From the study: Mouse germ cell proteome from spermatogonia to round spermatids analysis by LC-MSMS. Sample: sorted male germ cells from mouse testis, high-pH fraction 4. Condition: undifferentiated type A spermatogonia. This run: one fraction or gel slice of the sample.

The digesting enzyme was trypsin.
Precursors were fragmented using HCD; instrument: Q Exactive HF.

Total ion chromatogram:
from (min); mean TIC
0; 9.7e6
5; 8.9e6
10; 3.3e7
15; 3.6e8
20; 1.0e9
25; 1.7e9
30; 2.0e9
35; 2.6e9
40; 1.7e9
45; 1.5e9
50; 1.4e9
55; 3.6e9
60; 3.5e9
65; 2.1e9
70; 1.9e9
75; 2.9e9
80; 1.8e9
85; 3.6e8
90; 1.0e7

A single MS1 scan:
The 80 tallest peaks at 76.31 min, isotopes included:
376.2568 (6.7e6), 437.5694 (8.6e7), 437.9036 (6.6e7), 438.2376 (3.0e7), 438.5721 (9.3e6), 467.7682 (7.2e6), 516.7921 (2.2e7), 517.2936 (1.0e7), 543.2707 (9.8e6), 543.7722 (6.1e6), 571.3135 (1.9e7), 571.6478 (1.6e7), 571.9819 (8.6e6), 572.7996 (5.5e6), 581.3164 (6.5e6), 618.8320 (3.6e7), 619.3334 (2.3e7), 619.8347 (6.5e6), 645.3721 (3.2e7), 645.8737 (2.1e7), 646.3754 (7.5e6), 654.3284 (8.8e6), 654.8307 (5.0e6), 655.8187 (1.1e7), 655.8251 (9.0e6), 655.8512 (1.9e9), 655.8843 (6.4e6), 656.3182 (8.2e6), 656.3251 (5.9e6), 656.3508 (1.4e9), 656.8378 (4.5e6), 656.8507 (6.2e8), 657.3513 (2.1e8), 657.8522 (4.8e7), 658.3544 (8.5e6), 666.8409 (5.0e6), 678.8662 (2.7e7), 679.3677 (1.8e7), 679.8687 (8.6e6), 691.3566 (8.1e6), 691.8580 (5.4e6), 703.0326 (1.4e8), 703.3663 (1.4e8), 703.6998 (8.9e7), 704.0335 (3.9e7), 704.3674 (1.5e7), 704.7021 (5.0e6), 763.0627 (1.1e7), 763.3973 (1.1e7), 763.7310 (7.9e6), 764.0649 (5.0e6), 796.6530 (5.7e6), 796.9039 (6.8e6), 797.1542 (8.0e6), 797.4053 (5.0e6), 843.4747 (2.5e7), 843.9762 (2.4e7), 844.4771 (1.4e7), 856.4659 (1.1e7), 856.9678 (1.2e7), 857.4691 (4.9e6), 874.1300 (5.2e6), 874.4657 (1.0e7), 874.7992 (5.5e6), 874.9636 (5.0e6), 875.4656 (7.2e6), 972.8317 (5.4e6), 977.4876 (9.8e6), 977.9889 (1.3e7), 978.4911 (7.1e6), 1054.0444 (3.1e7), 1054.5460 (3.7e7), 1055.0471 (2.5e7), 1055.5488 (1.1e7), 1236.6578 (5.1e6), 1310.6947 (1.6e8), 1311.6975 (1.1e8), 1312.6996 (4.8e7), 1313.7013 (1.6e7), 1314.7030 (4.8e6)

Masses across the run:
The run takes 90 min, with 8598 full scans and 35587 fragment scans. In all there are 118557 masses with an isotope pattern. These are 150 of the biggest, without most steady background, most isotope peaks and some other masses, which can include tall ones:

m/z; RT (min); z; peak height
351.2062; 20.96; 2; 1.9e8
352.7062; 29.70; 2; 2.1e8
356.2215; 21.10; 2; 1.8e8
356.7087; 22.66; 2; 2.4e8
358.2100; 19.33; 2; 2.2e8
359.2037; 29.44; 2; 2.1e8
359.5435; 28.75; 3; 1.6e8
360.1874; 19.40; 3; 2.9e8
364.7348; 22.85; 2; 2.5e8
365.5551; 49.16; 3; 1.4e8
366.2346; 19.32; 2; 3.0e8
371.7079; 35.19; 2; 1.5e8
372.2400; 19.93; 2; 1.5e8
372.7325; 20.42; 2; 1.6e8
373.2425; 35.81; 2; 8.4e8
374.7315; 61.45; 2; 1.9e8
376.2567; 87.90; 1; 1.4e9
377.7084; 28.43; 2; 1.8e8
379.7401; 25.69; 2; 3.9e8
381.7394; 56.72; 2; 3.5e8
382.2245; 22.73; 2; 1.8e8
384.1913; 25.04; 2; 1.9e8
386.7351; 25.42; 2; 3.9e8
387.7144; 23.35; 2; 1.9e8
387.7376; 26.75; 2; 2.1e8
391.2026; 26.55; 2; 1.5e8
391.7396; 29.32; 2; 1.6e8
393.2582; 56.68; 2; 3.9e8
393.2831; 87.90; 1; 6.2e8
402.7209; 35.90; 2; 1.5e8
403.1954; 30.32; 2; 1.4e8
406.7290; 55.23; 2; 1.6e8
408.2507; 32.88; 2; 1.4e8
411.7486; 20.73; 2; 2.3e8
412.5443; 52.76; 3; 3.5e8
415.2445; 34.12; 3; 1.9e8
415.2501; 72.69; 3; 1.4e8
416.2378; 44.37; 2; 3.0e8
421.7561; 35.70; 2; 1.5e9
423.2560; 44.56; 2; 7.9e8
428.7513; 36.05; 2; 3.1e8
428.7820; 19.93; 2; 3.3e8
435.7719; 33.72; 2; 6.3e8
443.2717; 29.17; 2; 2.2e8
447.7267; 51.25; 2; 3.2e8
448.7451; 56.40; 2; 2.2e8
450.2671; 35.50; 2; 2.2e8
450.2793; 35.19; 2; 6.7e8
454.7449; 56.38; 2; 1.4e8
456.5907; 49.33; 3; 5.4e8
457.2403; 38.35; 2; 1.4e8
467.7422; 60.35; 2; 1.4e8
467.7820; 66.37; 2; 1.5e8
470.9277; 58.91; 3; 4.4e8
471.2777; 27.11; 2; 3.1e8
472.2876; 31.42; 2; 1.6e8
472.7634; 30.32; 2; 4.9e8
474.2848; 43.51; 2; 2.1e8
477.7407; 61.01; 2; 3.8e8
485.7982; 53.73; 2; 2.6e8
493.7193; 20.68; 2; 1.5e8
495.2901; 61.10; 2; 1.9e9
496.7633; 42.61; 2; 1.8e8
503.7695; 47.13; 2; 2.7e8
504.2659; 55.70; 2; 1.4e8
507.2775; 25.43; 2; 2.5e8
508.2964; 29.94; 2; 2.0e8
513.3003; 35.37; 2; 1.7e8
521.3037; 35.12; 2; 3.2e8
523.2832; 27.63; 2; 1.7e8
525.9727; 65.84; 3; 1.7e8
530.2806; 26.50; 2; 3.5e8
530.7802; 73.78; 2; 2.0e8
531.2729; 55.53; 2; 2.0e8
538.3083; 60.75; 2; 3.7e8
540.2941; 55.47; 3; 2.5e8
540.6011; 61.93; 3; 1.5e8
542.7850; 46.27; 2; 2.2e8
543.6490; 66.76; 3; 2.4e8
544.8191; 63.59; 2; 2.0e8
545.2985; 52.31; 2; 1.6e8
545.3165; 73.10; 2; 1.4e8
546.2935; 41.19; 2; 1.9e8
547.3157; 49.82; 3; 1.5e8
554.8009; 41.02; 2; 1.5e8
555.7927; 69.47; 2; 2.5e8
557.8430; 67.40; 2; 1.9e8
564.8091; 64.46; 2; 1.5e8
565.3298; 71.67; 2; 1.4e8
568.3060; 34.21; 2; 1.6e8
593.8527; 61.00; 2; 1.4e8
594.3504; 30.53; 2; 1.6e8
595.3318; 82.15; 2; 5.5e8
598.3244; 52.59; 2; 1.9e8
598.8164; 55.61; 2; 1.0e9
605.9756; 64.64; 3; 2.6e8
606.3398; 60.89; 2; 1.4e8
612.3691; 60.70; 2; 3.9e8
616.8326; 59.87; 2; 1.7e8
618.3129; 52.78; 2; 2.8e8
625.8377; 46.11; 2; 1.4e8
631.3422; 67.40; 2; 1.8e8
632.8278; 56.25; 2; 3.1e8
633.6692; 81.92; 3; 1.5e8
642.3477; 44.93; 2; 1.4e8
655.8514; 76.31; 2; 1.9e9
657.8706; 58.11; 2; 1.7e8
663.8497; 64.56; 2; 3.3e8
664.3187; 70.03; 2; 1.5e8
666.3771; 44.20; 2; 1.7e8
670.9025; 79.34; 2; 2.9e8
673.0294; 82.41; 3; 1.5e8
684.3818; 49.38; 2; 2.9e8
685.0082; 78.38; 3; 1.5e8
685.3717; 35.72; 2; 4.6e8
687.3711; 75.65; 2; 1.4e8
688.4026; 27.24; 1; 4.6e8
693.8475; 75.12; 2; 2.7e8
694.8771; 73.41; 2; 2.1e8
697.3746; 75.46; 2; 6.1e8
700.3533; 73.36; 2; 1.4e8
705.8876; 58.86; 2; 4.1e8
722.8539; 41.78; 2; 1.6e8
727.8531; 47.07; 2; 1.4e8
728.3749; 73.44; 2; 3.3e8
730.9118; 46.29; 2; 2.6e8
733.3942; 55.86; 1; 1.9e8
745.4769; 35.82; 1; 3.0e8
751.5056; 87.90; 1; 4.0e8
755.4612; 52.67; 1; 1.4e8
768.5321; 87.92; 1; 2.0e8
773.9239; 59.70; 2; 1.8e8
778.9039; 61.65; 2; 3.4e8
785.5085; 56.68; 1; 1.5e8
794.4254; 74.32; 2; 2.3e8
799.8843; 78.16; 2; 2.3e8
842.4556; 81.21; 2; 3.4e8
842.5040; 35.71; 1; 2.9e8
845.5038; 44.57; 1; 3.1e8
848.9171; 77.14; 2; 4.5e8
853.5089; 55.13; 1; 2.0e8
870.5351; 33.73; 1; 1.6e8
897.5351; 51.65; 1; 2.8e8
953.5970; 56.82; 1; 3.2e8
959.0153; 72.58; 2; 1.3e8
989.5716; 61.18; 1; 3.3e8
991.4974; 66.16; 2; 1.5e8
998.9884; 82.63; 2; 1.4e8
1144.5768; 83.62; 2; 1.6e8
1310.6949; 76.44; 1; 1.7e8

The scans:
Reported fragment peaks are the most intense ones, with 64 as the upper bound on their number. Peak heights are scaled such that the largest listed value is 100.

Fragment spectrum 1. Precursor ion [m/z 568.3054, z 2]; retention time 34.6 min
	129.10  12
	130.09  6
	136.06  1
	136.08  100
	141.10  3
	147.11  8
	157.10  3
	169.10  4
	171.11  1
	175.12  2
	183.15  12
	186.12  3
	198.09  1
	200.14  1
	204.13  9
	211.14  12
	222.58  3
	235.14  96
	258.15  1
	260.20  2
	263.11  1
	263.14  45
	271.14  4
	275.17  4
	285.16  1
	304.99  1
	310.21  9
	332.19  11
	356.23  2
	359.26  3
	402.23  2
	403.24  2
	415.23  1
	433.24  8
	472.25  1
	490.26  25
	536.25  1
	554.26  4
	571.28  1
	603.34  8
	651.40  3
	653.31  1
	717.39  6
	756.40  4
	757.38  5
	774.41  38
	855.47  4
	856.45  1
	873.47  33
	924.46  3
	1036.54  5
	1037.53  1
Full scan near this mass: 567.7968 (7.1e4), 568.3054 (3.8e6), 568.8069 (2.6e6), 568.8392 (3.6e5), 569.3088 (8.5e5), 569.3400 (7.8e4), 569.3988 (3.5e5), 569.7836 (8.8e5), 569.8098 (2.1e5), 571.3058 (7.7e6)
Peptide call: VYVGNLGTGAGK, probability 99%
Protein: Serine/arginine-rich splicing factor 7 (Srsf7, Q8BL97)
Explained peaks: 129.10 = y1-H2O+ | 130.09 = y1-NH3+ | 136.08 = imm Y | 147.11 = y1+ | 157.10 = internal VG | 171.11 = internal LG | 186.12 = y2-H2O+ | 204.13 = y2+ | 235.14 = a2+ | 258.15 = y3-NH3+ | 263.14 = b2+ | 271.14 = internal VGN | 275.17 = y3+ | 285.16 = internal GNL | 332.19 = y4+ | 415.23 = y5-H2O+ | 433.24 = y5+ | 472.25 = y6-H2O+ | 490.26 = y6+ | 603.34 = y7+ | 717.39 = y8+ | 756.40 = y9-H2O+ | 757.38 = y9-NH3+ | 774.41 = y9+ | 855.47 = y10-H2O+ | 856.45 = y10-NH3+ | 873.47 = y10+ | 1036.54 = y11+

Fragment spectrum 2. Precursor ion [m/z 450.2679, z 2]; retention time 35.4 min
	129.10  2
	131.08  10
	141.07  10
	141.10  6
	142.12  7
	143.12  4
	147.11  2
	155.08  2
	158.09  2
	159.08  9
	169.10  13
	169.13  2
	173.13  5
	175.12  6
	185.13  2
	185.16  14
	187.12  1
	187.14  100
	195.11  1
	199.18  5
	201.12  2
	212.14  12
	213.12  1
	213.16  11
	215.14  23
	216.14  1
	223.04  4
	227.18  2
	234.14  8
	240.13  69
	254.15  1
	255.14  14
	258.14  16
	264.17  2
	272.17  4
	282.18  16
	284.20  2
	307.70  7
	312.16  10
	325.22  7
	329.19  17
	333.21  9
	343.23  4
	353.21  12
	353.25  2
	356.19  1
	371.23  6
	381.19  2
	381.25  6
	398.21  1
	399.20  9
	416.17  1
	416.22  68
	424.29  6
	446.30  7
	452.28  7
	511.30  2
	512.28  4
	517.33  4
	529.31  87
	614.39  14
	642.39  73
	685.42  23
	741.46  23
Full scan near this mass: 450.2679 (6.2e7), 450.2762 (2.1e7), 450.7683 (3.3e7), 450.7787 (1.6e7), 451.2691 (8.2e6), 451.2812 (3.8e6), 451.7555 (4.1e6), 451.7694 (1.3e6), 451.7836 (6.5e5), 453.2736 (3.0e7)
Peptide call: GTVLLSGPR, probability 99%
Protein: Large ribosomal subunit protein eL18 (Rpl18, P35980)
Explained peaks: 131.08 = a2+ | 141.07 = b2-H2O+ | 155.08 = internal GP | 158.09 = y1-NH3+ | 159.08 = b2+ | 173.13 = internal TV-CO | 175.12 = y1+ | 185.16 = internal VL-CO | 199.18 = internal LL-CO | 201.12 = internal TV | 213.16 = internal VL | 227.18 = internal LL | 240.13 = b3-H2O+ | 255.14 = y2-NH3+ | 258.14 = b3+ | 272.17 = y2+ | 312.16 = y3-NH3+ | 329.19 = y3+ | 343.23 = a4+ | 353.21 = b4-H2O+ | 371.23 = b4+ | 398.21 = y4-H2O+ | 399.20 = y4-NH3+ | 416.22 = y4+ | 511.30 = y5-H2O+ | 512.28 = y5-NH3+ | 529.31 = y5+ | 642.39 = y6+ | 741.46 = y7+
Further peaks fit a co-eluting peptide: TIAPALVSK (2+, m/z 450.28): 147.11 = y1+ | 215.14 = b2+ | 234.14 = y2+ | 333.21 = y3+ | 446.30 = y4+ | 517.33 = y5+ | 614.39 = y6+ | 685.42 = y7+

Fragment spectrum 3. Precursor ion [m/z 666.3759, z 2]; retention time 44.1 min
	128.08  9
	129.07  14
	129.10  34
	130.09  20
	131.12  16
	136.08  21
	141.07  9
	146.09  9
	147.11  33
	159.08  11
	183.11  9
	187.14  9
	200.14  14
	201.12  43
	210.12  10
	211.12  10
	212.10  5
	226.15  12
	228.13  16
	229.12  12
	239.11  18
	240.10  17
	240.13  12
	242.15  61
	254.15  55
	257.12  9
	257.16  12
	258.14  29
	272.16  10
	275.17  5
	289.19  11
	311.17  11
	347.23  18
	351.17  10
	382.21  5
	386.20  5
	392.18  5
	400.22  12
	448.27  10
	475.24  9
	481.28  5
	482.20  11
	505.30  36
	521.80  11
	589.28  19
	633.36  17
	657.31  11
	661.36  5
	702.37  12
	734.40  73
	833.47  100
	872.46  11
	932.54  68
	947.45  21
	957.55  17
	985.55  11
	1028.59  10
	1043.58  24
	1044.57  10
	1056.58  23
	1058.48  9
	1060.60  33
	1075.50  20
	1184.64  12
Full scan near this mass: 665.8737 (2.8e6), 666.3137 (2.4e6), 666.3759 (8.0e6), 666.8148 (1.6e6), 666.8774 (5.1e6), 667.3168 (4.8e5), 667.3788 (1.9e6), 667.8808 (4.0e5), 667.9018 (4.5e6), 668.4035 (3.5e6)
Peptide call: GTIQVVTQGTSLK, probability 99%
Protein: D-3-phosphoglycerate dehydrogenase (Phgdh, Q61753)
Explained peaks: 129.10 = y1-H2O+ | 130.09 = y1-NH3+ | 141.07 = b2-H2O+ | 147.11 = y1+ | 159.08 = b2+ | 183.11 = internal VT-H2O | 200.14 = internal QV-CO | 201.12 = internal VT | 228.13 = internal QV | 242.15 = internal IQ | 254.15 = b3-H2O+ | 272.16 = b3+ | 347.23 = y3+ | 382.21 = b4-H2O+ | 386.20 = internal VTQG | 400.22 = b4+ | 448.27 = y4+ | 481.28 = b5-H2O+ | 505.30 = y5+ | 521.80 = y10-H2O++ | 633.36 = y6+ | 734.40 = y7+ | 833.47 = y8+ | 932.54 = y9+ | 1043.58 = y10-NH3+ | 1060.60 = y10+

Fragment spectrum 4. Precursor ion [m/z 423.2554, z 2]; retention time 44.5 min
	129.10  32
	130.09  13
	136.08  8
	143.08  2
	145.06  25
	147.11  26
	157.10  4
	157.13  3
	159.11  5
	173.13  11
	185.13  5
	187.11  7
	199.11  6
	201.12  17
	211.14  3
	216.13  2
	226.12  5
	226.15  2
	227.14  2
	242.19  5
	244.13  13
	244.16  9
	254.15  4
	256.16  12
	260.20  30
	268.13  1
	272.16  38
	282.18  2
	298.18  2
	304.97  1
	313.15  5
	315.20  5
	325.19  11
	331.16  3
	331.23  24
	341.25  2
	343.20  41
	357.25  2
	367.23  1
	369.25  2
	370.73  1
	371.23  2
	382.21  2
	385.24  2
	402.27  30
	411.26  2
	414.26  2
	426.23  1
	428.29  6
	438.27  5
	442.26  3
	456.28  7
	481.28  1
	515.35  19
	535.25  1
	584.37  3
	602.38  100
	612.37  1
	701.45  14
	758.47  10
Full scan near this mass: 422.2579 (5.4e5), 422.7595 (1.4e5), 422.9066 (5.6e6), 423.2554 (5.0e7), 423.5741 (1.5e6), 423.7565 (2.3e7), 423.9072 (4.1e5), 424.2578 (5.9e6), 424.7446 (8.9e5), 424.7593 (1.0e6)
Peptide call: SGVSLAALK, probability 99%
Protein: Histone H1.2 (H1-2, P15864) (or a close relative)
Explained peaks: 129.10 = y1-H2O+ | 130.09 = y1-NH3+ | 143.08 = internal AA | 145.06 = b2+ | 147.11 = y1+ | 157.10 = internal GV | 157.13 = internal LA-CO | 159.11 = internal VS-CO | 173.13 = internal SL-CO | 185.13 = internal LA | 187.11 = internal VS | 201.12 = internal SL | 216.13 = a3+ | 226.12 = b3-H2O+ | 242.19 = y2-H2O+ | 244.13 = b3+ | 254.15 = internal SLA-H2O | 256.16 = internal LAA | 260.20 = y2+ | 272.16 = internal SLA | 313.15 = b4-H2O+ | 331.23 = y3+ | 343.20 = internal SLAA | 369.25 = internal LAAL | 370.73 = y8-H2O++ | 371.23 = y8-NH3++ | 385.24 = y4-NH3+ | 402.27 = y4+ | 426.23 = b5-H2O+ | 515.35 = y5+ | 584.37 = y6-H2O+ | 602.38 = y6+ | 701.45 = y7+ | 758.47 = y8+

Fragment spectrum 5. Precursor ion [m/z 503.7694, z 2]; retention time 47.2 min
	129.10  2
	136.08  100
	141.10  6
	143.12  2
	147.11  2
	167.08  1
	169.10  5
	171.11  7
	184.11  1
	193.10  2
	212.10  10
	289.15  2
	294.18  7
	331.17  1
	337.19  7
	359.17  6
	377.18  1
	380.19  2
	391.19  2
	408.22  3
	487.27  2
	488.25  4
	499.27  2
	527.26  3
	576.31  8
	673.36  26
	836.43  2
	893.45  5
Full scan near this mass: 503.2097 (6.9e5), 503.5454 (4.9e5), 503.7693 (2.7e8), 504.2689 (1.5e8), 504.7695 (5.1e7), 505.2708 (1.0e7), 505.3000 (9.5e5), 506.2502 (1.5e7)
Peptide call: IGYPAPNFK, probability 99%
Protein: Peroxiredoxin-1 (Prdx1, P35700)
Explained peaks: 129.10 = y1-H2O+ | 136.08 = imm Y | 141.10 = internal PA-CO | 143.12 = a2+ | 147.11 = y1+ | 169.10 = internal PA | 171.11 = b2+ | 184.11 = internal PN-CO | 212.10 = internal PN | 294.18 = y2+ | 337.19 = y6++ | 359.17 = internal PNF | 380.19 = internal PAPN | 391.19 = y3-NH3+ | 408.22 = y3+ | 487.27 = y4-H2O+ | 488.25 = y4-NH3+ | 527.26 = internal PAPNF | 576.31 = y5+ | 673.36 = y6+ | 836.43 = y7+ | 893.45 = y8+

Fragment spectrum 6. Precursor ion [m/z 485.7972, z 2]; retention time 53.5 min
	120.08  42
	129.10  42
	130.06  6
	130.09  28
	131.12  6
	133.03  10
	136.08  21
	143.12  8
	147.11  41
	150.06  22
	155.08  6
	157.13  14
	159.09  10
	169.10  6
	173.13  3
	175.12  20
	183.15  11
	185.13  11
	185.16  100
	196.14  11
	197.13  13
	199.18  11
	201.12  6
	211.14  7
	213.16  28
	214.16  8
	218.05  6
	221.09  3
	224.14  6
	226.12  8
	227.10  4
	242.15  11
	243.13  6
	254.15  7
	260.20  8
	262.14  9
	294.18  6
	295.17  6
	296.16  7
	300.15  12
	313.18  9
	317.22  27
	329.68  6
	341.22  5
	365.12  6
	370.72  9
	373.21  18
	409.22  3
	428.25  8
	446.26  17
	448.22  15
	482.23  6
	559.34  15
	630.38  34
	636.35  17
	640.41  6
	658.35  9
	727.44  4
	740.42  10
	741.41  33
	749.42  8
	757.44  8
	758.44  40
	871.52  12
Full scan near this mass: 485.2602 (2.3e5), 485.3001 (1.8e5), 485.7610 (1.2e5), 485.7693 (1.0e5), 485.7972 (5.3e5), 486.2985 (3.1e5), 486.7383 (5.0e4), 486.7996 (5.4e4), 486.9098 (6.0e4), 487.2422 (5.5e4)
Peptide call: VLQALEGLK, probability 99%
Protein: Small ribosomal subunit protein eS19 (Rps19, Q9CZX8)
Explained peaks: 129.10 = y1-H2O+ | 130.09 = y1-NH3+ | 147.11 = y1+ | 157.13 = internal AL-CO | 185.13 = internal AL | 185.16 = a2+ | 213.16 = b2+ | 214.16 = internal LQ-CO | 242.15 = internal LQ | 243.13 = internal LE | 260.20 = y2+ | 300.15 = internal LEG | 313.18 = internal LQA | 317.22 = y3+ | 341.22 = b3+ | 370.72 = y7-H2O++ | 428.25 = y4-H2O+ | 446.26 = y4+ | 559.34 = y5+ | 630.38 = y6+ | 740.42 = y7-H2O+ | 741.41 = y7-NH3+ | 758.44 = y7+ | 871.52 = y8+

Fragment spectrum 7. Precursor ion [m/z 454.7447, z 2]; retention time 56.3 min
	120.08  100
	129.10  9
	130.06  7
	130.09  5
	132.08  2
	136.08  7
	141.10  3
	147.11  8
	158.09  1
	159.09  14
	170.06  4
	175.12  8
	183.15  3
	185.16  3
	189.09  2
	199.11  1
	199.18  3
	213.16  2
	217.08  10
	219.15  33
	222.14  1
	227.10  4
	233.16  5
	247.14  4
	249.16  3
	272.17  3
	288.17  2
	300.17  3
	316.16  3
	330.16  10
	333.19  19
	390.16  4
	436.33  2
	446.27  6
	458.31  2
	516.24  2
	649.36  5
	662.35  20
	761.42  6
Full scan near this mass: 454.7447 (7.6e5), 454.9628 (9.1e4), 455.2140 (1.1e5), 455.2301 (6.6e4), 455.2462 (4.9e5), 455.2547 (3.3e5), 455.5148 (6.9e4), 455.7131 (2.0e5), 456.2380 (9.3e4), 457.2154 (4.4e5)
Peptide call: FVSELWK, probability 99%
Protein: Myosin-9 (Myh9, Q8VDD5)
Explained peaks: 120.08 = imm F | 129.10 = y1-H2O+ | 130.09 = y1-NH3+ | 147.11 = y1+ | 159.09 = imm W | 189.09 = internal SE-CO | 217.08 = internal SE | 219.15 = a2+ | 247.14 = b2+ | 272.17 = internal LW-CO | 300.17 = internal LW | 316.16 = b3-H2O+ | 330.16 = internal SEL | 333.19 = y2+ | 446.27 = y3+ | 516.24 = internal SELW | 662.35 = y5+ | 761.42 = y6+

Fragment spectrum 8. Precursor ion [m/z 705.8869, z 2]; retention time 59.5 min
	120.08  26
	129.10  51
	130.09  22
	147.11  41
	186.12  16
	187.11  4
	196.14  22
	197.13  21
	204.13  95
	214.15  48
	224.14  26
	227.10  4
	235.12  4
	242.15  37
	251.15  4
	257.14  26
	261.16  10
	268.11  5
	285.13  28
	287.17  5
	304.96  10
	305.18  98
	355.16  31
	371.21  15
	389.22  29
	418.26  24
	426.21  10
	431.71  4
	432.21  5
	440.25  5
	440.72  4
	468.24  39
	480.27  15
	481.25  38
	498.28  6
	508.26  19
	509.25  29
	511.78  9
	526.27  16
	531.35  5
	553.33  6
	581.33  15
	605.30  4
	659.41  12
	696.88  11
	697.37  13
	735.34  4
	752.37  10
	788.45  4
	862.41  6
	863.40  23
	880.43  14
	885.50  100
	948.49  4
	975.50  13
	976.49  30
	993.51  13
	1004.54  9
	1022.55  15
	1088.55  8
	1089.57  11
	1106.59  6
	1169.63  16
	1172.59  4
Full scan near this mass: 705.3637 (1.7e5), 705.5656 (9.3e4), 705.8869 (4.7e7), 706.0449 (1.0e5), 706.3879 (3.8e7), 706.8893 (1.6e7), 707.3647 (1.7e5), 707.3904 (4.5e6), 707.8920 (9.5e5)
Peptide call: QLFHPEQLITGK, probability 99%
Protein: Tubulin alpha-1A chain (Tuba1a, P68369) (or a close relative)
Explained peaks: 120.08 = imm F | 129.10 = y1-H2O+ | 130.09 = y1-NH3+ | 147.11 = y1+ | 186.12 = y2-H2O+ | 187.11 = y2-NH3+ | 204.13 = y2+ | 214.15 = a2+ | 224.14 = b2-H2O+ | 227.10 = internal PE | 235.12 = internal HP | 242.15 = b2+ | 257.14 = internal FH-CO | 285.13 = internal FH | 287.17 = y3-H2O+ | 305.18 = y3+ | 355.16 = internal PEQ | 371.21 = b3-H2O+ | 389.22 = b3+ | 418.26 = y4+ | 431.71 = b7-H2O++ | 440.72 = b7++ | 468.24 = internal PEQL | 498.28 = a4+ | 508.26 = b4-H2O+ | 509.25 = b4-NH3+ | 511.78 = y9++ | 526.27 = b4+ | 531.35 = y5+ | 581.33 = internal PEQLI | 659.41 = y6+ | 696.88 = precursor-H2O++ | 697.37 = precursor-NH3++ | 735.34 = b6-NH3+ | 752.37 = b6+ | 788.45 = y7+ | 862.41 = b7-H2O+ | 863.40 = b7-NH3+ | 880.43 = b7+ | 885.50 = y8+ | 975.50 = b8-H2O+ | 976.49 = b8-NH3+ | 993.51 = b8+ | 1004.54 = y9-H2O+ | 1022.55 = y9+ | 1089.57 = b9-NH3+ | 1106.59 = b9+ | 1169.63 = y10+

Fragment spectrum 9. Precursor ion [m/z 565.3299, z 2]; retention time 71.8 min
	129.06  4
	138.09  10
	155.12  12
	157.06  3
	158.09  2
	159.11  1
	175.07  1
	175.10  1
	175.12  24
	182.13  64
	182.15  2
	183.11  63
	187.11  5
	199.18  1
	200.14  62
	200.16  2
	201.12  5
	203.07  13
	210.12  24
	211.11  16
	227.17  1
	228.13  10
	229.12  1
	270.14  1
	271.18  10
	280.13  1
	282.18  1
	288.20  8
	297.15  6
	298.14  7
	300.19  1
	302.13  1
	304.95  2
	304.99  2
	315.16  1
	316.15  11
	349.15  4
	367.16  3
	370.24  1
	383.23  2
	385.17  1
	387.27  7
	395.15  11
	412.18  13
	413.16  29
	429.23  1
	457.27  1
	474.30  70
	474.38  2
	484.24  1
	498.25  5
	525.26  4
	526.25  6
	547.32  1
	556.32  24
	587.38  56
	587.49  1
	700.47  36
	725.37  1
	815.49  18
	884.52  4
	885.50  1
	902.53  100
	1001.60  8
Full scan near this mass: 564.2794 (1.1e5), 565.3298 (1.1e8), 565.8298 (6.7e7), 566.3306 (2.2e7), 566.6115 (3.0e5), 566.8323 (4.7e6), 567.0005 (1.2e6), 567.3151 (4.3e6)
Peptide call: QVSDLISVLR, probability 99%
Protein: Probable ATP-dependent RNA helicase DDX5 (Ddx5, Q61656)
Explained peaks: 158.09 = y1-NH3+ | 159.11 = internal VS-CO | 175.07 = internal SD-CO | 175.12 = y1+ | 183.11 = internal IS-H2O | 187.11 = internal VS | 199.18 = internal LI-CO | 200.14 = a2+ | 201.12 = internal IS | 203.07 = internal SD | 210.12 = b2-H2O+ | 211.11 = b2-NH3+ | 227.17 = internal LI | 228.13 = b2+ | 229.12 = internal DL | 271.18 = y2-NH3+ | 282.18 = internal ISV-H2O | 288.20 = y2+ | 297.15 = b3-H2O+ | 298.14 = b3-NH3+ | 300.19 = internal ISV | 302.13 = internal VSD | 315.16 = b3+ | 316.15 = internal SDL | 370.24 = y3-NH3+ | 387.27 = y3+ | 412.18 = b4-H2O+ | 413.16 = b4-NH3+ | 429.23 = internal SDLI | 457.27 = y4-NH3+ | 474.30 = y4+ | 525.26 = b5-H2O+ | 526.25 = b5-NH3+ | 556.32 = precursor-H2O++ | 587.38 = y5+ | 700.47 = y6+ | 725.37 = b7-H2O+ | 815.49 = y7+ | 884.52 = y8-H2O+ | 885.50 = y8-NH3+ | 902.53 = y8+ | 1001.60 = y9+

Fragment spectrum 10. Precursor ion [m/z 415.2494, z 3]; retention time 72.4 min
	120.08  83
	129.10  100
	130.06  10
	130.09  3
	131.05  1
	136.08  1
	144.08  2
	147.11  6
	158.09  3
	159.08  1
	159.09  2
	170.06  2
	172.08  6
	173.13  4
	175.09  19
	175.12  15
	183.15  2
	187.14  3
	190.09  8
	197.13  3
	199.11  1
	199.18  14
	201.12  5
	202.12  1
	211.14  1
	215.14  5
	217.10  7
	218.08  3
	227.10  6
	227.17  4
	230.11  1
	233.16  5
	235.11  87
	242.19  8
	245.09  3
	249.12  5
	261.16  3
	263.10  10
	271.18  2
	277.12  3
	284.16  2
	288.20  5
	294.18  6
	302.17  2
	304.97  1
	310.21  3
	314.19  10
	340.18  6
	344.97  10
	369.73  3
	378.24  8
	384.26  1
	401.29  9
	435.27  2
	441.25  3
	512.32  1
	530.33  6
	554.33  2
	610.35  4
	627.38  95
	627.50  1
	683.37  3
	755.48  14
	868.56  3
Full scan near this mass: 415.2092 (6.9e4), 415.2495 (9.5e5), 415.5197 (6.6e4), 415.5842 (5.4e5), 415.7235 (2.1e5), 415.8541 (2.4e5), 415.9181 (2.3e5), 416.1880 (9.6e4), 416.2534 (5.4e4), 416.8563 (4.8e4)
Peptide call: DFLLKPELLR, probability 99%
Protein: Spliceosome RNA helicase Ddx39b (Ddx39b, Q9Z1N5) (or a close relative)
Explained peaks: 120.08 = imm F | 158.09 = y1-NH3+ | 175.12 = y1+ | 199.11 = internal PE-CO | 199.18 = internal LL-CO | 227.10 = internal PE | 227.17 = internal LL | 233.16 = internal FL-CO | 235.11 = a2+ | 242.19 = internal LK | 245.09 = b2-H2O+ | 261.16 = internal FL | 263.10 = b2+ | 271.18 = y2-NH3+ | 288.20 = y2+ | 314.19 = y5++ | 340.18 = internal PEL | 369.73 = y6-NH3++ | 378.24 = y6++ | 384.26 = y3-NH3+ | 401.29 = y3+ | 512.32 = y4-H2O+ | 530.33 = y4+ | 610.35 = y5-NH3+ | 627.38 = y5+ | 755.48 = y6+ | 868.56 = y7+

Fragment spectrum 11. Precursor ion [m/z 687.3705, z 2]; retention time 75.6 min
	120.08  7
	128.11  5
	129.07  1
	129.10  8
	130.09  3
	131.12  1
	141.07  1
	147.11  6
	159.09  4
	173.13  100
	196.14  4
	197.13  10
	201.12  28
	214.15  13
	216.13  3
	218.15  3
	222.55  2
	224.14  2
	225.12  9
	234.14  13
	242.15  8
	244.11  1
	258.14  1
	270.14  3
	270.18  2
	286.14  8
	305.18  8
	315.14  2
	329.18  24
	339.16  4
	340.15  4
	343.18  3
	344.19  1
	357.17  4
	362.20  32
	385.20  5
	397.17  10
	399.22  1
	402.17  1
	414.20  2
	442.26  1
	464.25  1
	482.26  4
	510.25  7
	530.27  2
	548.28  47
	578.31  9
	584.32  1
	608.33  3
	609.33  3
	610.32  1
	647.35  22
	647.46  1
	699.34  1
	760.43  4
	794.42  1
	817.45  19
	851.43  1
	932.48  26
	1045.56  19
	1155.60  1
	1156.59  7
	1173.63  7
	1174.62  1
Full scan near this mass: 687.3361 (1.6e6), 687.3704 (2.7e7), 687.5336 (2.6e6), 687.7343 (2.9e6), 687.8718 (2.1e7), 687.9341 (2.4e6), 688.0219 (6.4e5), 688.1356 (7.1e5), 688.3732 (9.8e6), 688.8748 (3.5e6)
Peptide call: SIQLDGLVWGASK, probability 99%
Protein: Elongation factor 1-delta (Eef1d, P57776)
Explained peaks: 129.07 = internal GA | 129.10 = y1-H2O+ | 130.09 = y1-NH3+ | 147.11 = y1+ | 159.09 = imm W | 173.13 = a2+ | 201.12 = b2+ | 214.15 = internal IQ-CO | 216.13 = y2-H2O+ | 234.14 = y2+ | 242.15 = internal IQ | 270.18 = internal GLV | 286.14 = internal LDG | 305.18 = y3+ | 315.14 = internal WGA | 329.18 = b3+ | 343.18 = internal VWG | 344.19 = y4-H2O+ | 357.17 = internal QLD | 362.20 = y4+ | 385.20 = internal DGLV | 399.22 = internal LDGL | 402.17 = internal WGAS | 442.26 = b4+ | 530.27 = y5-H2O+ | 548.28 = y5+ | 578.31 = y11-H2O++ | 647.35 = y6+ | 760.43 = y7+ | 817.45 = y8+ | 932.48 = y9+ | 1045.56 = y10+ | 1155.60 = y11-H2O+ | 1156.59 = y11-NH3+ | 1173.63 = y11+

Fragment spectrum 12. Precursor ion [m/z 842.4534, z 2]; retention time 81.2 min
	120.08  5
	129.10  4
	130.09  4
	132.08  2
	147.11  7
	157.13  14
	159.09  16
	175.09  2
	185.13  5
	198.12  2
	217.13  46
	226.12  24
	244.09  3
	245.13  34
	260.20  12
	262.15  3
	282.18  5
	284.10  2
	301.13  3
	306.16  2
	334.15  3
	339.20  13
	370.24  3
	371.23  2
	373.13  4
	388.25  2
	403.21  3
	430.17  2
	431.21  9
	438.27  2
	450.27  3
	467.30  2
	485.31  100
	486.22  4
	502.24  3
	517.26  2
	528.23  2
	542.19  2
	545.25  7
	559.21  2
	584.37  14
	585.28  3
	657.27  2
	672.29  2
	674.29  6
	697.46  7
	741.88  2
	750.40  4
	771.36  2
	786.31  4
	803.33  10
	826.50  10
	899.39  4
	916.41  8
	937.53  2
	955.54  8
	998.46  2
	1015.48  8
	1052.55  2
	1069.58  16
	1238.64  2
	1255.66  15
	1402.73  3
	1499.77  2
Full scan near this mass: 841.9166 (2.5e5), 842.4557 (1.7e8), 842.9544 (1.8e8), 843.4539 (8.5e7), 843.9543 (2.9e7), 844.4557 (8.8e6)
Peptide call: ALPFWNEEIVPQIK, probability 99%
Protein: Phosphoglycerate mutase 1 (Pgam1, Q9DBJ1)
Explained peaks: 120.08 = imm F | 129.10 = y1-H2O+ | 130.09 = y1-NH3+ | 147.11 = y1+ | 157.13 = a2+ | 159.09 = imm W | 185.13 = b2+ | 198.12 = internal PQ-CO | 217.13 = internal PF-CO | 226.12 = internal PQ | 244.09 = internal NE | 245.13 = internal PF | 260.20 = y2+ | 282.18 = b3+ | 301.13 = internal WN | 306.16 = internal FW-CO | 334.15 = internal FW | 339.20 = internal PQI | 370.24 = y3-H2O+ | 371.23 = y3-NH3+ | 373.13 = internal NEE | 388.25 = y3+ | 430.17 = internal WNE | 431.21 = internal PFW | 438.27 = internal IVPQ | 467.30 = y4-H2O+ | 485.31 = y4+ | 486.22 = internal NEEI | 545.25 = internal PFWN | 559.21 = internal WNEE | 584.37 = y5+ | 674.29 = internal PFWNE | 697.46 = y6+ | 741.88 = y12-NH3++ | 750.40 = y12++ | 803.33 = internal PFWNEE | 826.50 = y7+ | 937.53 = y8-H2O+ | 955.54 = y8+ | 1052.55 = y9-NH3+ | 1069.58 = y9+ | 1238.64 = y10-NH3+ | 1255.66 = y10+ | 1402.73 = y11+ | 1499.77 = y12+

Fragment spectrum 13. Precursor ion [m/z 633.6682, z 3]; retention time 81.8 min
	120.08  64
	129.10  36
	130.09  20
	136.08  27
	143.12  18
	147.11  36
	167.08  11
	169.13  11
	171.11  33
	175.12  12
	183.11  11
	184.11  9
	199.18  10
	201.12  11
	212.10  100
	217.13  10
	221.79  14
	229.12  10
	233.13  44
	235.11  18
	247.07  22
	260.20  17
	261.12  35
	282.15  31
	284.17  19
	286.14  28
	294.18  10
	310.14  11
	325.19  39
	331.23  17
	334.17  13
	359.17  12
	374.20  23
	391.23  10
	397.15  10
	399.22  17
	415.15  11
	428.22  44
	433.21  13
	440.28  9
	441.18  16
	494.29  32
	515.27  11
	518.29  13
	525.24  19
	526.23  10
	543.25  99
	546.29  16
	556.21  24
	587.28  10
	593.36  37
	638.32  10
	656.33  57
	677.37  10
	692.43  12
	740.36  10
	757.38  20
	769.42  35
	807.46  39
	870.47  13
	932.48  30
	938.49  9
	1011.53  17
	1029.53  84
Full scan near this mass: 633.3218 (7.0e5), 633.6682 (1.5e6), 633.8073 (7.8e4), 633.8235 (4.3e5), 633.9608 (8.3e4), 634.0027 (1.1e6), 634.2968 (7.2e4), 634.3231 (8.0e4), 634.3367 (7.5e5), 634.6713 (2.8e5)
Peptide call: LGLDFPNLPYLIDGSHK, probability 99%
Protein: Glutathione S-transferase Mu 2 (Gstm2, P15626) (or a close relative)
Explained peaks: 120.08 = imm F | 129.10 = y1-H2O+ | 130.09 = y1-NH3+ | 136.08 = imm Y | 143.12 = a2+ | 147.11 = y1+ | 171.11 = b2+ | 184.11 = internal PN-CO | 201.12 = internal LD-CO | 212.10 = internal PN | 229.12 = internal LD | 233.13 = internal PY-CO | 261.12 = internal PY | 284.17 = y2+ | 286.14 = internal GLD | 325.19 = internal PNL | 359.17 = internal FPN | 374.20 = internal LPY | 397.15 = internal DGSH | 399.22 = b4+ | 428.22 = y4+ | 433.21 = internal GLDF | 515.27 = y9++ | 518.29 = a5+ | 525.24 = y5-H2O+ | 543.25 = y5+ | 546.29 = b5+ | 638.32 = y6-H2O+ | 656.33 = y6+ | 740.36 = b7-NH3+ | 757.38 = b7+ | 769.42 = y7+ | 870.47 = b8+ | 932.48 = y8+ | 1011.53 = y9-H2O+ | 1029.53 = y9+

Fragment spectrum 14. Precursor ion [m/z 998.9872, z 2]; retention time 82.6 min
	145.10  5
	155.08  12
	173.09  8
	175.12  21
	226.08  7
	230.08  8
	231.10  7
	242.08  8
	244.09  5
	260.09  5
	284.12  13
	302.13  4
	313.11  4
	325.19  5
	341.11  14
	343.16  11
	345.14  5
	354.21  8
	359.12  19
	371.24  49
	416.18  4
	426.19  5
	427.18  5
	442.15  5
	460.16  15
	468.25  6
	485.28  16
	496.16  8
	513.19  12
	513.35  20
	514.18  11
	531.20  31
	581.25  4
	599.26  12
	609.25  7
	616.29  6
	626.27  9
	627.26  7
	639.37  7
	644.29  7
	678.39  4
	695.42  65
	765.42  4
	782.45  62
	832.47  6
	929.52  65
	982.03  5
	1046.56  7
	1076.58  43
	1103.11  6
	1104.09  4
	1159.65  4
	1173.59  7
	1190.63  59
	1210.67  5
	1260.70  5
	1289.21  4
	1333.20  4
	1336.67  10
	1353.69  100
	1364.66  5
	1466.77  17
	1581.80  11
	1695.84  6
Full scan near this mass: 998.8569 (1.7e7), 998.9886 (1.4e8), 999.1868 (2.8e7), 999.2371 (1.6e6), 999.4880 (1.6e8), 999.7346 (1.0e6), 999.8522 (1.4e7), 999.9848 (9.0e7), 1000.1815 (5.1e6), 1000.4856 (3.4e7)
Peptide call: ATENDIYNFFSPLNPVR, probability 99%
Protein: Heterogeneous nuclear ribonucleoprotein F (Hnrnpf, Q9Z2X1) (or a close relative)
Explained peaks: 145.10 = a2+ | 155.08 = b2-H2O+ | 173.09 = b2+ | 175.12 = y1+ | 226.08 = internal EN-H2O | 230.08 = internal ND | 231.10 = internal TE | 244.09 = internal EN | 284.12 = b3-H2O+ | 302.13 = b3+ | 325.19 = internal PLN | 341.11 = internal END-H2O | 343.16 = internal NDI | 345.14 = internal TEN | 354.21 = y3-NH3+ | 359.12 = internal END | 371.24 = y3+ | 416.18 = b4+ | 460.16 = internal TEND | 468.25 = y4-NH3+ | 485.28 = y4+ | 513.19 = b5-H2O+ | 514.18 = b5-NH3+ | 531.20 = b5+ | 616.29 = a6+ | 626.27 = b6-H2O+ | 627.26 = b6-NH3+ | 644.29 = b6+ | 678.39 = y6-NH3+ | 695.42 = y6+ | 765.42 = y7-NH3+ | 782.45 = y7+ | 929.52 = y8+ | 1076.58 = y9+ | 1173.59 = y10-NH3+ | 1190.63 = y10+ | 1336.67 = y11-NH3+ | 1353.69 = y11+ | 1466.77 = y12+ | 1581.80 = y13+ | 1695.84 = y14+

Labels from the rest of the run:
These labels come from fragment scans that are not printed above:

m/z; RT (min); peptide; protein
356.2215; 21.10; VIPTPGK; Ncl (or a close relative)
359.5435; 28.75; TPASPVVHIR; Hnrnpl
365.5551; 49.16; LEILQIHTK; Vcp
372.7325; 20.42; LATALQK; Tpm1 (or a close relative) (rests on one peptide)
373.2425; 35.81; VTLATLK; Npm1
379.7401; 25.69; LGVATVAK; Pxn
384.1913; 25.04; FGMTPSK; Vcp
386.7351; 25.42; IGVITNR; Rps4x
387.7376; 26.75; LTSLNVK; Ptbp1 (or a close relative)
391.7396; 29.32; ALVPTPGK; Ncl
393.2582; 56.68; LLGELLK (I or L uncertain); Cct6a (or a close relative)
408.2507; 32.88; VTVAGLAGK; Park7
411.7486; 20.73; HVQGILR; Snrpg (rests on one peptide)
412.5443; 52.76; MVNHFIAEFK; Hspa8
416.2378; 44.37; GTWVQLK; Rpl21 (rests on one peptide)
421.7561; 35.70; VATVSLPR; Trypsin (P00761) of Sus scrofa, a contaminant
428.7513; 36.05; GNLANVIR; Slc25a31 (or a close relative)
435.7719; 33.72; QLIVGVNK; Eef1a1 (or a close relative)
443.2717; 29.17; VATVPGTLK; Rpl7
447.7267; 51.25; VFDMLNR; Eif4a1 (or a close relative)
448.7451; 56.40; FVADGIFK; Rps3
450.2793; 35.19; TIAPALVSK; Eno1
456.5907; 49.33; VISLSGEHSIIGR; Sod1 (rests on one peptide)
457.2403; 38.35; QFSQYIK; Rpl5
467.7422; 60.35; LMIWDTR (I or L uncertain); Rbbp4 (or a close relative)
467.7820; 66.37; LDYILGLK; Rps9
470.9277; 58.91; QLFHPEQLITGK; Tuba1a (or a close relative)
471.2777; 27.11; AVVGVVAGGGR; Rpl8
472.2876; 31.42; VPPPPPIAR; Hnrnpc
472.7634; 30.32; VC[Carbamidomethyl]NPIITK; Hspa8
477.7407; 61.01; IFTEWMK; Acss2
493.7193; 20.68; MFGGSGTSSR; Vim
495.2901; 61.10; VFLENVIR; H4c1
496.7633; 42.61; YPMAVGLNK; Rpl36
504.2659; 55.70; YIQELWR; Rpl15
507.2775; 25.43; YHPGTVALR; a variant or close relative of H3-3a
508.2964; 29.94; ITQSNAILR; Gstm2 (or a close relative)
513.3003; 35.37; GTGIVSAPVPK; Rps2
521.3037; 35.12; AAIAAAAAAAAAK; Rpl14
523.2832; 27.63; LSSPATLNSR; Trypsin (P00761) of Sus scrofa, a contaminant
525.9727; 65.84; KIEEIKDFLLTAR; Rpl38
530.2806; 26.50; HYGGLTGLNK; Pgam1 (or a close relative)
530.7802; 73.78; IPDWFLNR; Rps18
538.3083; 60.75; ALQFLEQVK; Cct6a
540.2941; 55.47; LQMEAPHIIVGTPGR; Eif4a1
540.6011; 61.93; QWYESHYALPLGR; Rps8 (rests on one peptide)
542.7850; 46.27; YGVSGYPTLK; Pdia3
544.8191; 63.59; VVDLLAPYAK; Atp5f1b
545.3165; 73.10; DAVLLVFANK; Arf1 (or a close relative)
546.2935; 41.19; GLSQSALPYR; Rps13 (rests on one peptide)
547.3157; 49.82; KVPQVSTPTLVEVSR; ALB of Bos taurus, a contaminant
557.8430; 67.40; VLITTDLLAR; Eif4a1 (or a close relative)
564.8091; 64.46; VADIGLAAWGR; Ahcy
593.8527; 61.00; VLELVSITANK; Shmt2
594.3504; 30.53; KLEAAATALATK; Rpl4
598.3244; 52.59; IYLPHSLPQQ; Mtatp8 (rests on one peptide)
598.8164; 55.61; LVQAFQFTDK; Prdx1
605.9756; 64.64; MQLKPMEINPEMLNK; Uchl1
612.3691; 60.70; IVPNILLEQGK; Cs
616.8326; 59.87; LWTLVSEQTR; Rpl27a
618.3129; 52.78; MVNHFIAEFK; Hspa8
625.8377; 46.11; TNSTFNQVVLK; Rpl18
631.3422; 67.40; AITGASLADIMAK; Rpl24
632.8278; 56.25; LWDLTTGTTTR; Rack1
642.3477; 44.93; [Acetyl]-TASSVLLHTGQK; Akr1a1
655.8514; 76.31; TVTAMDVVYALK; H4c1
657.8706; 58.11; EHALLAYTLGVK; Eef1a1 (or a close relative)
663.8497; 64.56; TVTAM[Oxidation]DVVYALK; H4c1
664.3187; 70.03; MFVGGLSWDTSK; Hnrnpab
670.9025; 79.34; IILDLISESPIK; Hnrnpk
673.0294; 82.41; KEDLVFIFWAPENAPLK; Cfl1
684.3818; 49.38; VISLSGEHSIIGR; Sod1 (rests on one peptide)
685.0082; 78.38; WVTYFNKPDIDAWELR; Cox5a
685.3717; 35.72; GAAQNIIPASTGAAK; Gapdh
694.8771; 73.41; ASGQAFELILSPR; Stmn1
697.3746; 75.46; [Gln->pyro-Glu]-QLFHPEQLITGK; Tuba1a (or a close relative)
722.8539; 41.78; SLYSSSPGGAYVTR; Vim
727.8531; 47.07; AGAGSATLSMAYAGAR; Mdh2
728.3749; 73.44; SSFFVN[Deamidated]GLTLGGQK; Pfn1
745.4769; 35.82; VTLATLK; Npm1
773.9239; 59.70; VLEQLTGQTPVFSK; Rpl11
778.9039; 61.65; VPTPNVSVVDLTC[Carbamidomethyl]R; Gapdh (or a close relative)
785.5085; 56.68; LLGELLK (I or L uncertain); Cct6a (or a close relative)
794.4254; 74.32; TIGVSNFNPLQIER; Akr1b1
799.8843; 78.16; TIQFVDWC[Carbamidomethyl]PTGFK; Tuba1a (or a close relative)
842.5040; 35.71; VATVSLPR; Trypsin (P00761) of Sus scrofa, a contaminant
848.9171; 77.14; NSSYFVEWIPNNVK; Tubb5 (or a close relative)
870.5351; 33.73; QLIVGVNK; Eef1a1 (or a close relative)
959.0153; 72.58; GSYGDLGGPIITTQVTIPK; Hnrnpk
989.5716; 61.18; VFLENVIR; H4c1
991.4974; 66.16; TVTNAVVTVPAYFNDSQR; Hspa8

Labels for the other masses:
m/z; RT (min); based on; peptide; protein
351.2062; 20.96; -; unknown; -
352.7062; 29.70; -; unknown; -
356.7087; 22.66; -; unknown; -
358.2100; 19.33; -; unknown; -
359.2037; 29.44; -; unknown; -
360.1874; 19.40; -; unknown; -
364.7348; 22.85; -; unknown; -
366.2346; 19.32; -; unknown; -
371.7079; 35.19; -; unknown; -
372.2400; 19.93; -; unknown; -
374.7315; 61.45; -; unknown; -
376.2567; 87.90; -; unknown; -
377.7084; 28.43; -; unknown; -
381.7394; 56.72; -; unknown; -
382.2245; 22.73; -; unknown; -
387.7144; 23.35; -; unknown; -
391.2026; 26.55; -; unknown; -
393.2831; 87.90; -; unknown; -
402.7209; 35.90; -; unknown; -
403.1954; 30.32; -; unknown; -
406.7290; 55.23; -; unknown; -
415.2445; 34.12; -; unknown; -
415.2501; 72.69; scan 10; DFLLKPELLR; Ddx39b (or a close relative)
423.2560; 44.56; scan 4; SGVSLAALK; H1-2 (or a close relative)
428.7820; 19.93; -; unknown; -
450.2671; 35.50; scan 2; GTVLLSGPR; Rpl18
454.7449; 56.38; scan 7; FVSELWK; Myh9
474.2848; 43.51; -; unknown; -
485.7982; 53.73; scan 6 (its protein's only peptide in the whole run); VLQALEGLK; Rps19 (rests on one peptide)
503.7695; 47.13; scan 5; IGYPAPNFK; Prdx1
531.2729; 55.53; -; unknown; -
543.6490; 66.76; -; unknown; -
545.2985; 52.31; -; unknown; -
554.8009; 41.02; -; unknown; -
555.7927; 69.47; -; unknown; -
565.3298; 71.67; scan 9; QVSDLISVLR; Ddx5
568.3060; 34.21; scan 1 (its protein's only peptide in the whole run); VYVGNLGTGAGK; Srsf7 (rests on one peptide)
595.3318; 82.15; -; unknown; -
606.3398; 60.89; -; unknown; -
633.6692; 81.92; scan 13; LGLDFPNLPYLIDGSHK; Gstm2 (or a close relative)
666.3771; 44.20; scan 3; GTIQVVTQGTSLK; Phgdh
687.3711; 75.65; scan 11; SIQLDGLVWGASK; Eef1d
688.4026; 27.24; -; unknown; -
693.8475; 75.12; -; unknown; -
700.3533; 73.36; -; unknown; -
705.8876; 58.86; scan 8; QLFHPEQLITGK; Tuba1a (or a close relative)
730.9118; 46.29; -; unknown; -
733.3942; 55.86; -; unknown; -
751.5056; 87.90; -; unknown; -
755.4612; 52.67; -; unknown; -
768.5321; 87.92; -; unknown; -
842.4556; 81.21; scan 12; ALPFWNEEIVPQIK; Pgam1
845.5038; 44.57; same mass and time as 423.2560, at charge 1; SGVSLAALK; H1-2 (or a close relative)
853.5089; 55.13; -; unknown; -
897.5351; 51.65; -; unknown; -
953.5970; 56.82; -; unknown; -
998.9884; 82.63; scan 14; ATENDIYNFFSPLNPVR; Hnrnpf (or a close relative)
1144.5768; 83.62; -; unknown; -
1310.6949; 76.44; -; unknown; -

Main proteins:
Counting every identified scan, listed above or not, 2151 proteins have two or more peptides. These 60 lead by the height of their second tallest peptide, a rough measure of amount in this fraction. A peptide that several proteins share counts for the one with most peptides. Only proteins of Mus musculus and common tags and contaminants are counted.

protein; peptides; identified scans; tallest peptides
Histone H4 (H4c1, P62806); 9; 69; 1.9e9 1.9e9 3.9e7
Histone H2B type 1-F/J/L (H2bc7, P10853) (or a close relative); 7; 56; 2.5e9 1.5e9 1.7e7
Tubulin alpha-1A chain (Tuba1a, P68369) (or a close relative); 20; 41; 6.1e8 5.7e8 2.3e8
Heat shock cognate 71 kDa protein (Hspa8, P63017); 29; 72; 5.0e8 4.9e8 3.5e8
Peroxiredoxin-1 (Prdx1, P35700); 5; 19; 1.0e9 3.9e8 2.7e8
T-complex protein 1 subunit zeta (Cct6a, P80317); 8; 10; 3.9e8 3.7e8 1.6e6
Glyceraldehyde-3-phosphate dehydrogenase (Gapdh, P16858); 22; 54; 4.6e8 3.4e8 2.5e8
Tubulin beta-5 chain (Tubb5, P99024); 19; 40; 4.5e8 3.4e8 8.5e7
Phosphoglycerate mutase 1 (Pgam1, Q9DBJ1); 5; 18; 3.5e8 3.4e8 1.2e8
Actin, cytoplasmic 2 (Actg1, P63260) (or a close relative); 21; 78; 3.2e8 2.5e8 2.3e8
Eukaryotic initiation factor 4A-I (Eif4a1, P60843); 8; 24; 3.2e8 2.5e8 1.9e8
ATP synthase F(1) complex catalytic subunit beta, mitochondrial (Atp5f1b, P56480); 9; 17; 4.4e8 2.0e8 7.1e7
Elongation factor 1-alpha 1 (Eef1a1, P10126); 18; 71; 6.3e8 1.7e8 7.8e7
Trypsin (P00761, Sus scrofa), a common contaminant; 4; 43; 1.5e9 1.7e8 5.8e6
Nucleolin (Ncl, P09405); 9; 14; 1.8e8 1.6e8 5.4e7
Vimentin (Vim, P20152); 6; 16; 1.6e8 1.5e8 1.5e7
Cofilin-1 (Cfl1, P18760); 4; 9; 2.2e8 1.5e8 5.1e6
Glutathione S-transferase Mu 2 (Gstm2, P15626); 4; 8; 2.0e8 1.5e8 2.2e7
Small ribosomal subunit protein uS4 (Rps9, Q6ZWN5); 2; 5; 2.9e8 1.5e8
Histone-binding protein RBBP4 (Rbbp4, Q60972); 7; 19; 1.7e8 1.4e8 3.9e7
Transitional endoplasmic reticulum ATPase (Vcp, Q01853); 5; 13; 1.9e8 1.4e8 8.7e6
Large ribosomal subunit protein eL18 (Rpl18, P35980); 3; 6; 2.2e8 1.4e8 4.6e6
Ubiquitin-like modifier-activating enzyme 1 (Uba1, Q02053); 12; 21; 2.4e8 1.3e8 4.0e7
ADP/ATP translocase 4 (Slc25a31, Q3V132); 6; 11; 3.1e8 1.3e8 2.5e7
Heterogeneous nuclear ribonucleoprotein K (Hnrnpk, P61979); 5; 11; 2.9e8 1.3e8 7.9e7
Citrate synthase, mitochondrial (Cs, Q9CZU6); 7; 22; 3.9e8 1.2e8 5.9e7
Fructose-bisphosphate aldolase A (Aldoa, P05064); 5; 12; 1.5e8 1.2e8 1.3e7
Large ribosomal subunit protein uL15 (Rpl27a, P14115); 5; 9; 1.7e8 1.2e8 3.7e6
Serine hydroxymethyltransferase, mitochondrial (Shmt2, Q9CZN7); 7; 8; 1.4e8 1.2e8 6.3e6
D-3-phosphoglycerate dehydrogenase (Phgdh, Q61753); 3; 7; 1.7e8 1.2e8 4.2e6
T-complex protein 1 subunit delta (Cct4, P80315); 10; 21; 1.2e8 1.1e8 6.6e7
Heterogeneous nuclear ribonucleoprotein M (Hnrnpm, Q9D0E1); 10; 13; 1.6e8 1.1e8 7.6e7
Polyadenylate-binding protein 1 (Pabpc1, P29341); 9; 13; 1.2e8 1.1e8 8.3e7
Heat shock 70 kDa protein 4 (Hspa4, Q61316); 6; 15; 1.0e8 1.0e8 7.0e7
Heterogeneous nuclear ribonucleoprotein A/B (Hnrnpab, Q99020); 5; 9; 1.5e8 1.0e8 8.4e5
Profilin-1 (Pfn1, P62962); 4; 8; 3.3e8 1.0e8 1.2e6
T-complex protein 1 subunit theta (Cct8, P42932); 3; 5; 1.4e8 1.0e8 1.2e6
Aldo-keto reductase family 1 member B1 (Akr1b1, P45376); 5; 8; 2.3e8 9.7e7 8.7e7
Protein disulfide-isomerase A3 (Pdia3, P27773); 9; 14; 2.2e8 9.6e7 5.3e7
Translationally-controlled tumor protein (Tpt1, P63028); 2; 7; 8.9e7 8.9e7
Transgelin-2 (Tagln2, Q9WVA4); 4; 9; 1.3e8 8.7e7 1.7e6
Heterogeneous nuclear ribonucleoproteins C1/C2 (Hnrnpc, Q9Z204); 4; 6; 1.6e8 8.6e7 1.0e7
ADP/ATP translocase 2 (Slc25a5, P51881); 2; 5; 1.1e8 8.6e7
Small ribosomal subunit protein uS5 (Rps2, P25444); 8; 16; 1.7e8 8.5e7 3.1e7
Parkinson disease protein 7 homolog (Park7, Q99LX0); 2; 3; 1.4e8 8.4e7
Adenosylhomocysteinase (Ahcy, P50247); 4; 14; 1.5e8 8.3e7 1.5e7
Small ribosomal subunit protein eS4 (Rps4x, P62702); 4; 10; 3.9e8 8.3e7 3.0e6
T-complex protein 1 subunit gamma (Cct3, P80318); 9; 22; 1.1e8 8.2e7 3.3e7
DNA replication licensing factor MCM3 (Mcm3, P25206); 5; 9; 1.1e8 8.2e7 2.6e7
Serine hydroxymethyltransferase, cytosolic (Shmt1, P50431); 7; 11; 1.2e8 8.1e7 2.2e7
ATP-citrate synthase (Acly, Q91V92); 12; 27; 1.2e8 7.5e7 3.7e7
Poly [ADP-ribose] polymerase (Parp1, Q921K2); 9; 22; 9.2e7 7.5e7 6.8e7
Splicing factor U2AF 65 kDa subunit (U2af2, P26369); 10; 20; 9.4e7 7.5e7 7.4e7
Transketolase (Tkt, P40142); 11; 21; 9.3e7 7.2e7 7.1e7
Adenylyl cyclase-associated protein 1 (Cap1, P40124); 7; 11; 9.6e7 7.0e7 5.2e7
DNA mismatch repair protein Msh2 (Msh2, P43247); 9; 12; 8.3e7 6.9e7 6.2e7
WD repeat-containing protein 1 (Wdr1, O88342); 6; 8; 1.2e8 6.9e7 6.6e6
Eukaryotic translation initiation factor 3 subunit F (Eif3f, Q9DCH4); 4; 9; 8.2e7 6.5e7 3.1e7
Probable ATP-dependent RNA helicase DDX5 (Ddx5, Q61656); 9; 13; 1.4e8 6.3e7 3.7e7
Clathrin heavy chain 1 (Cltc, Q68FD5); 22; 30; 1.1e8 6.2e7 3.6e7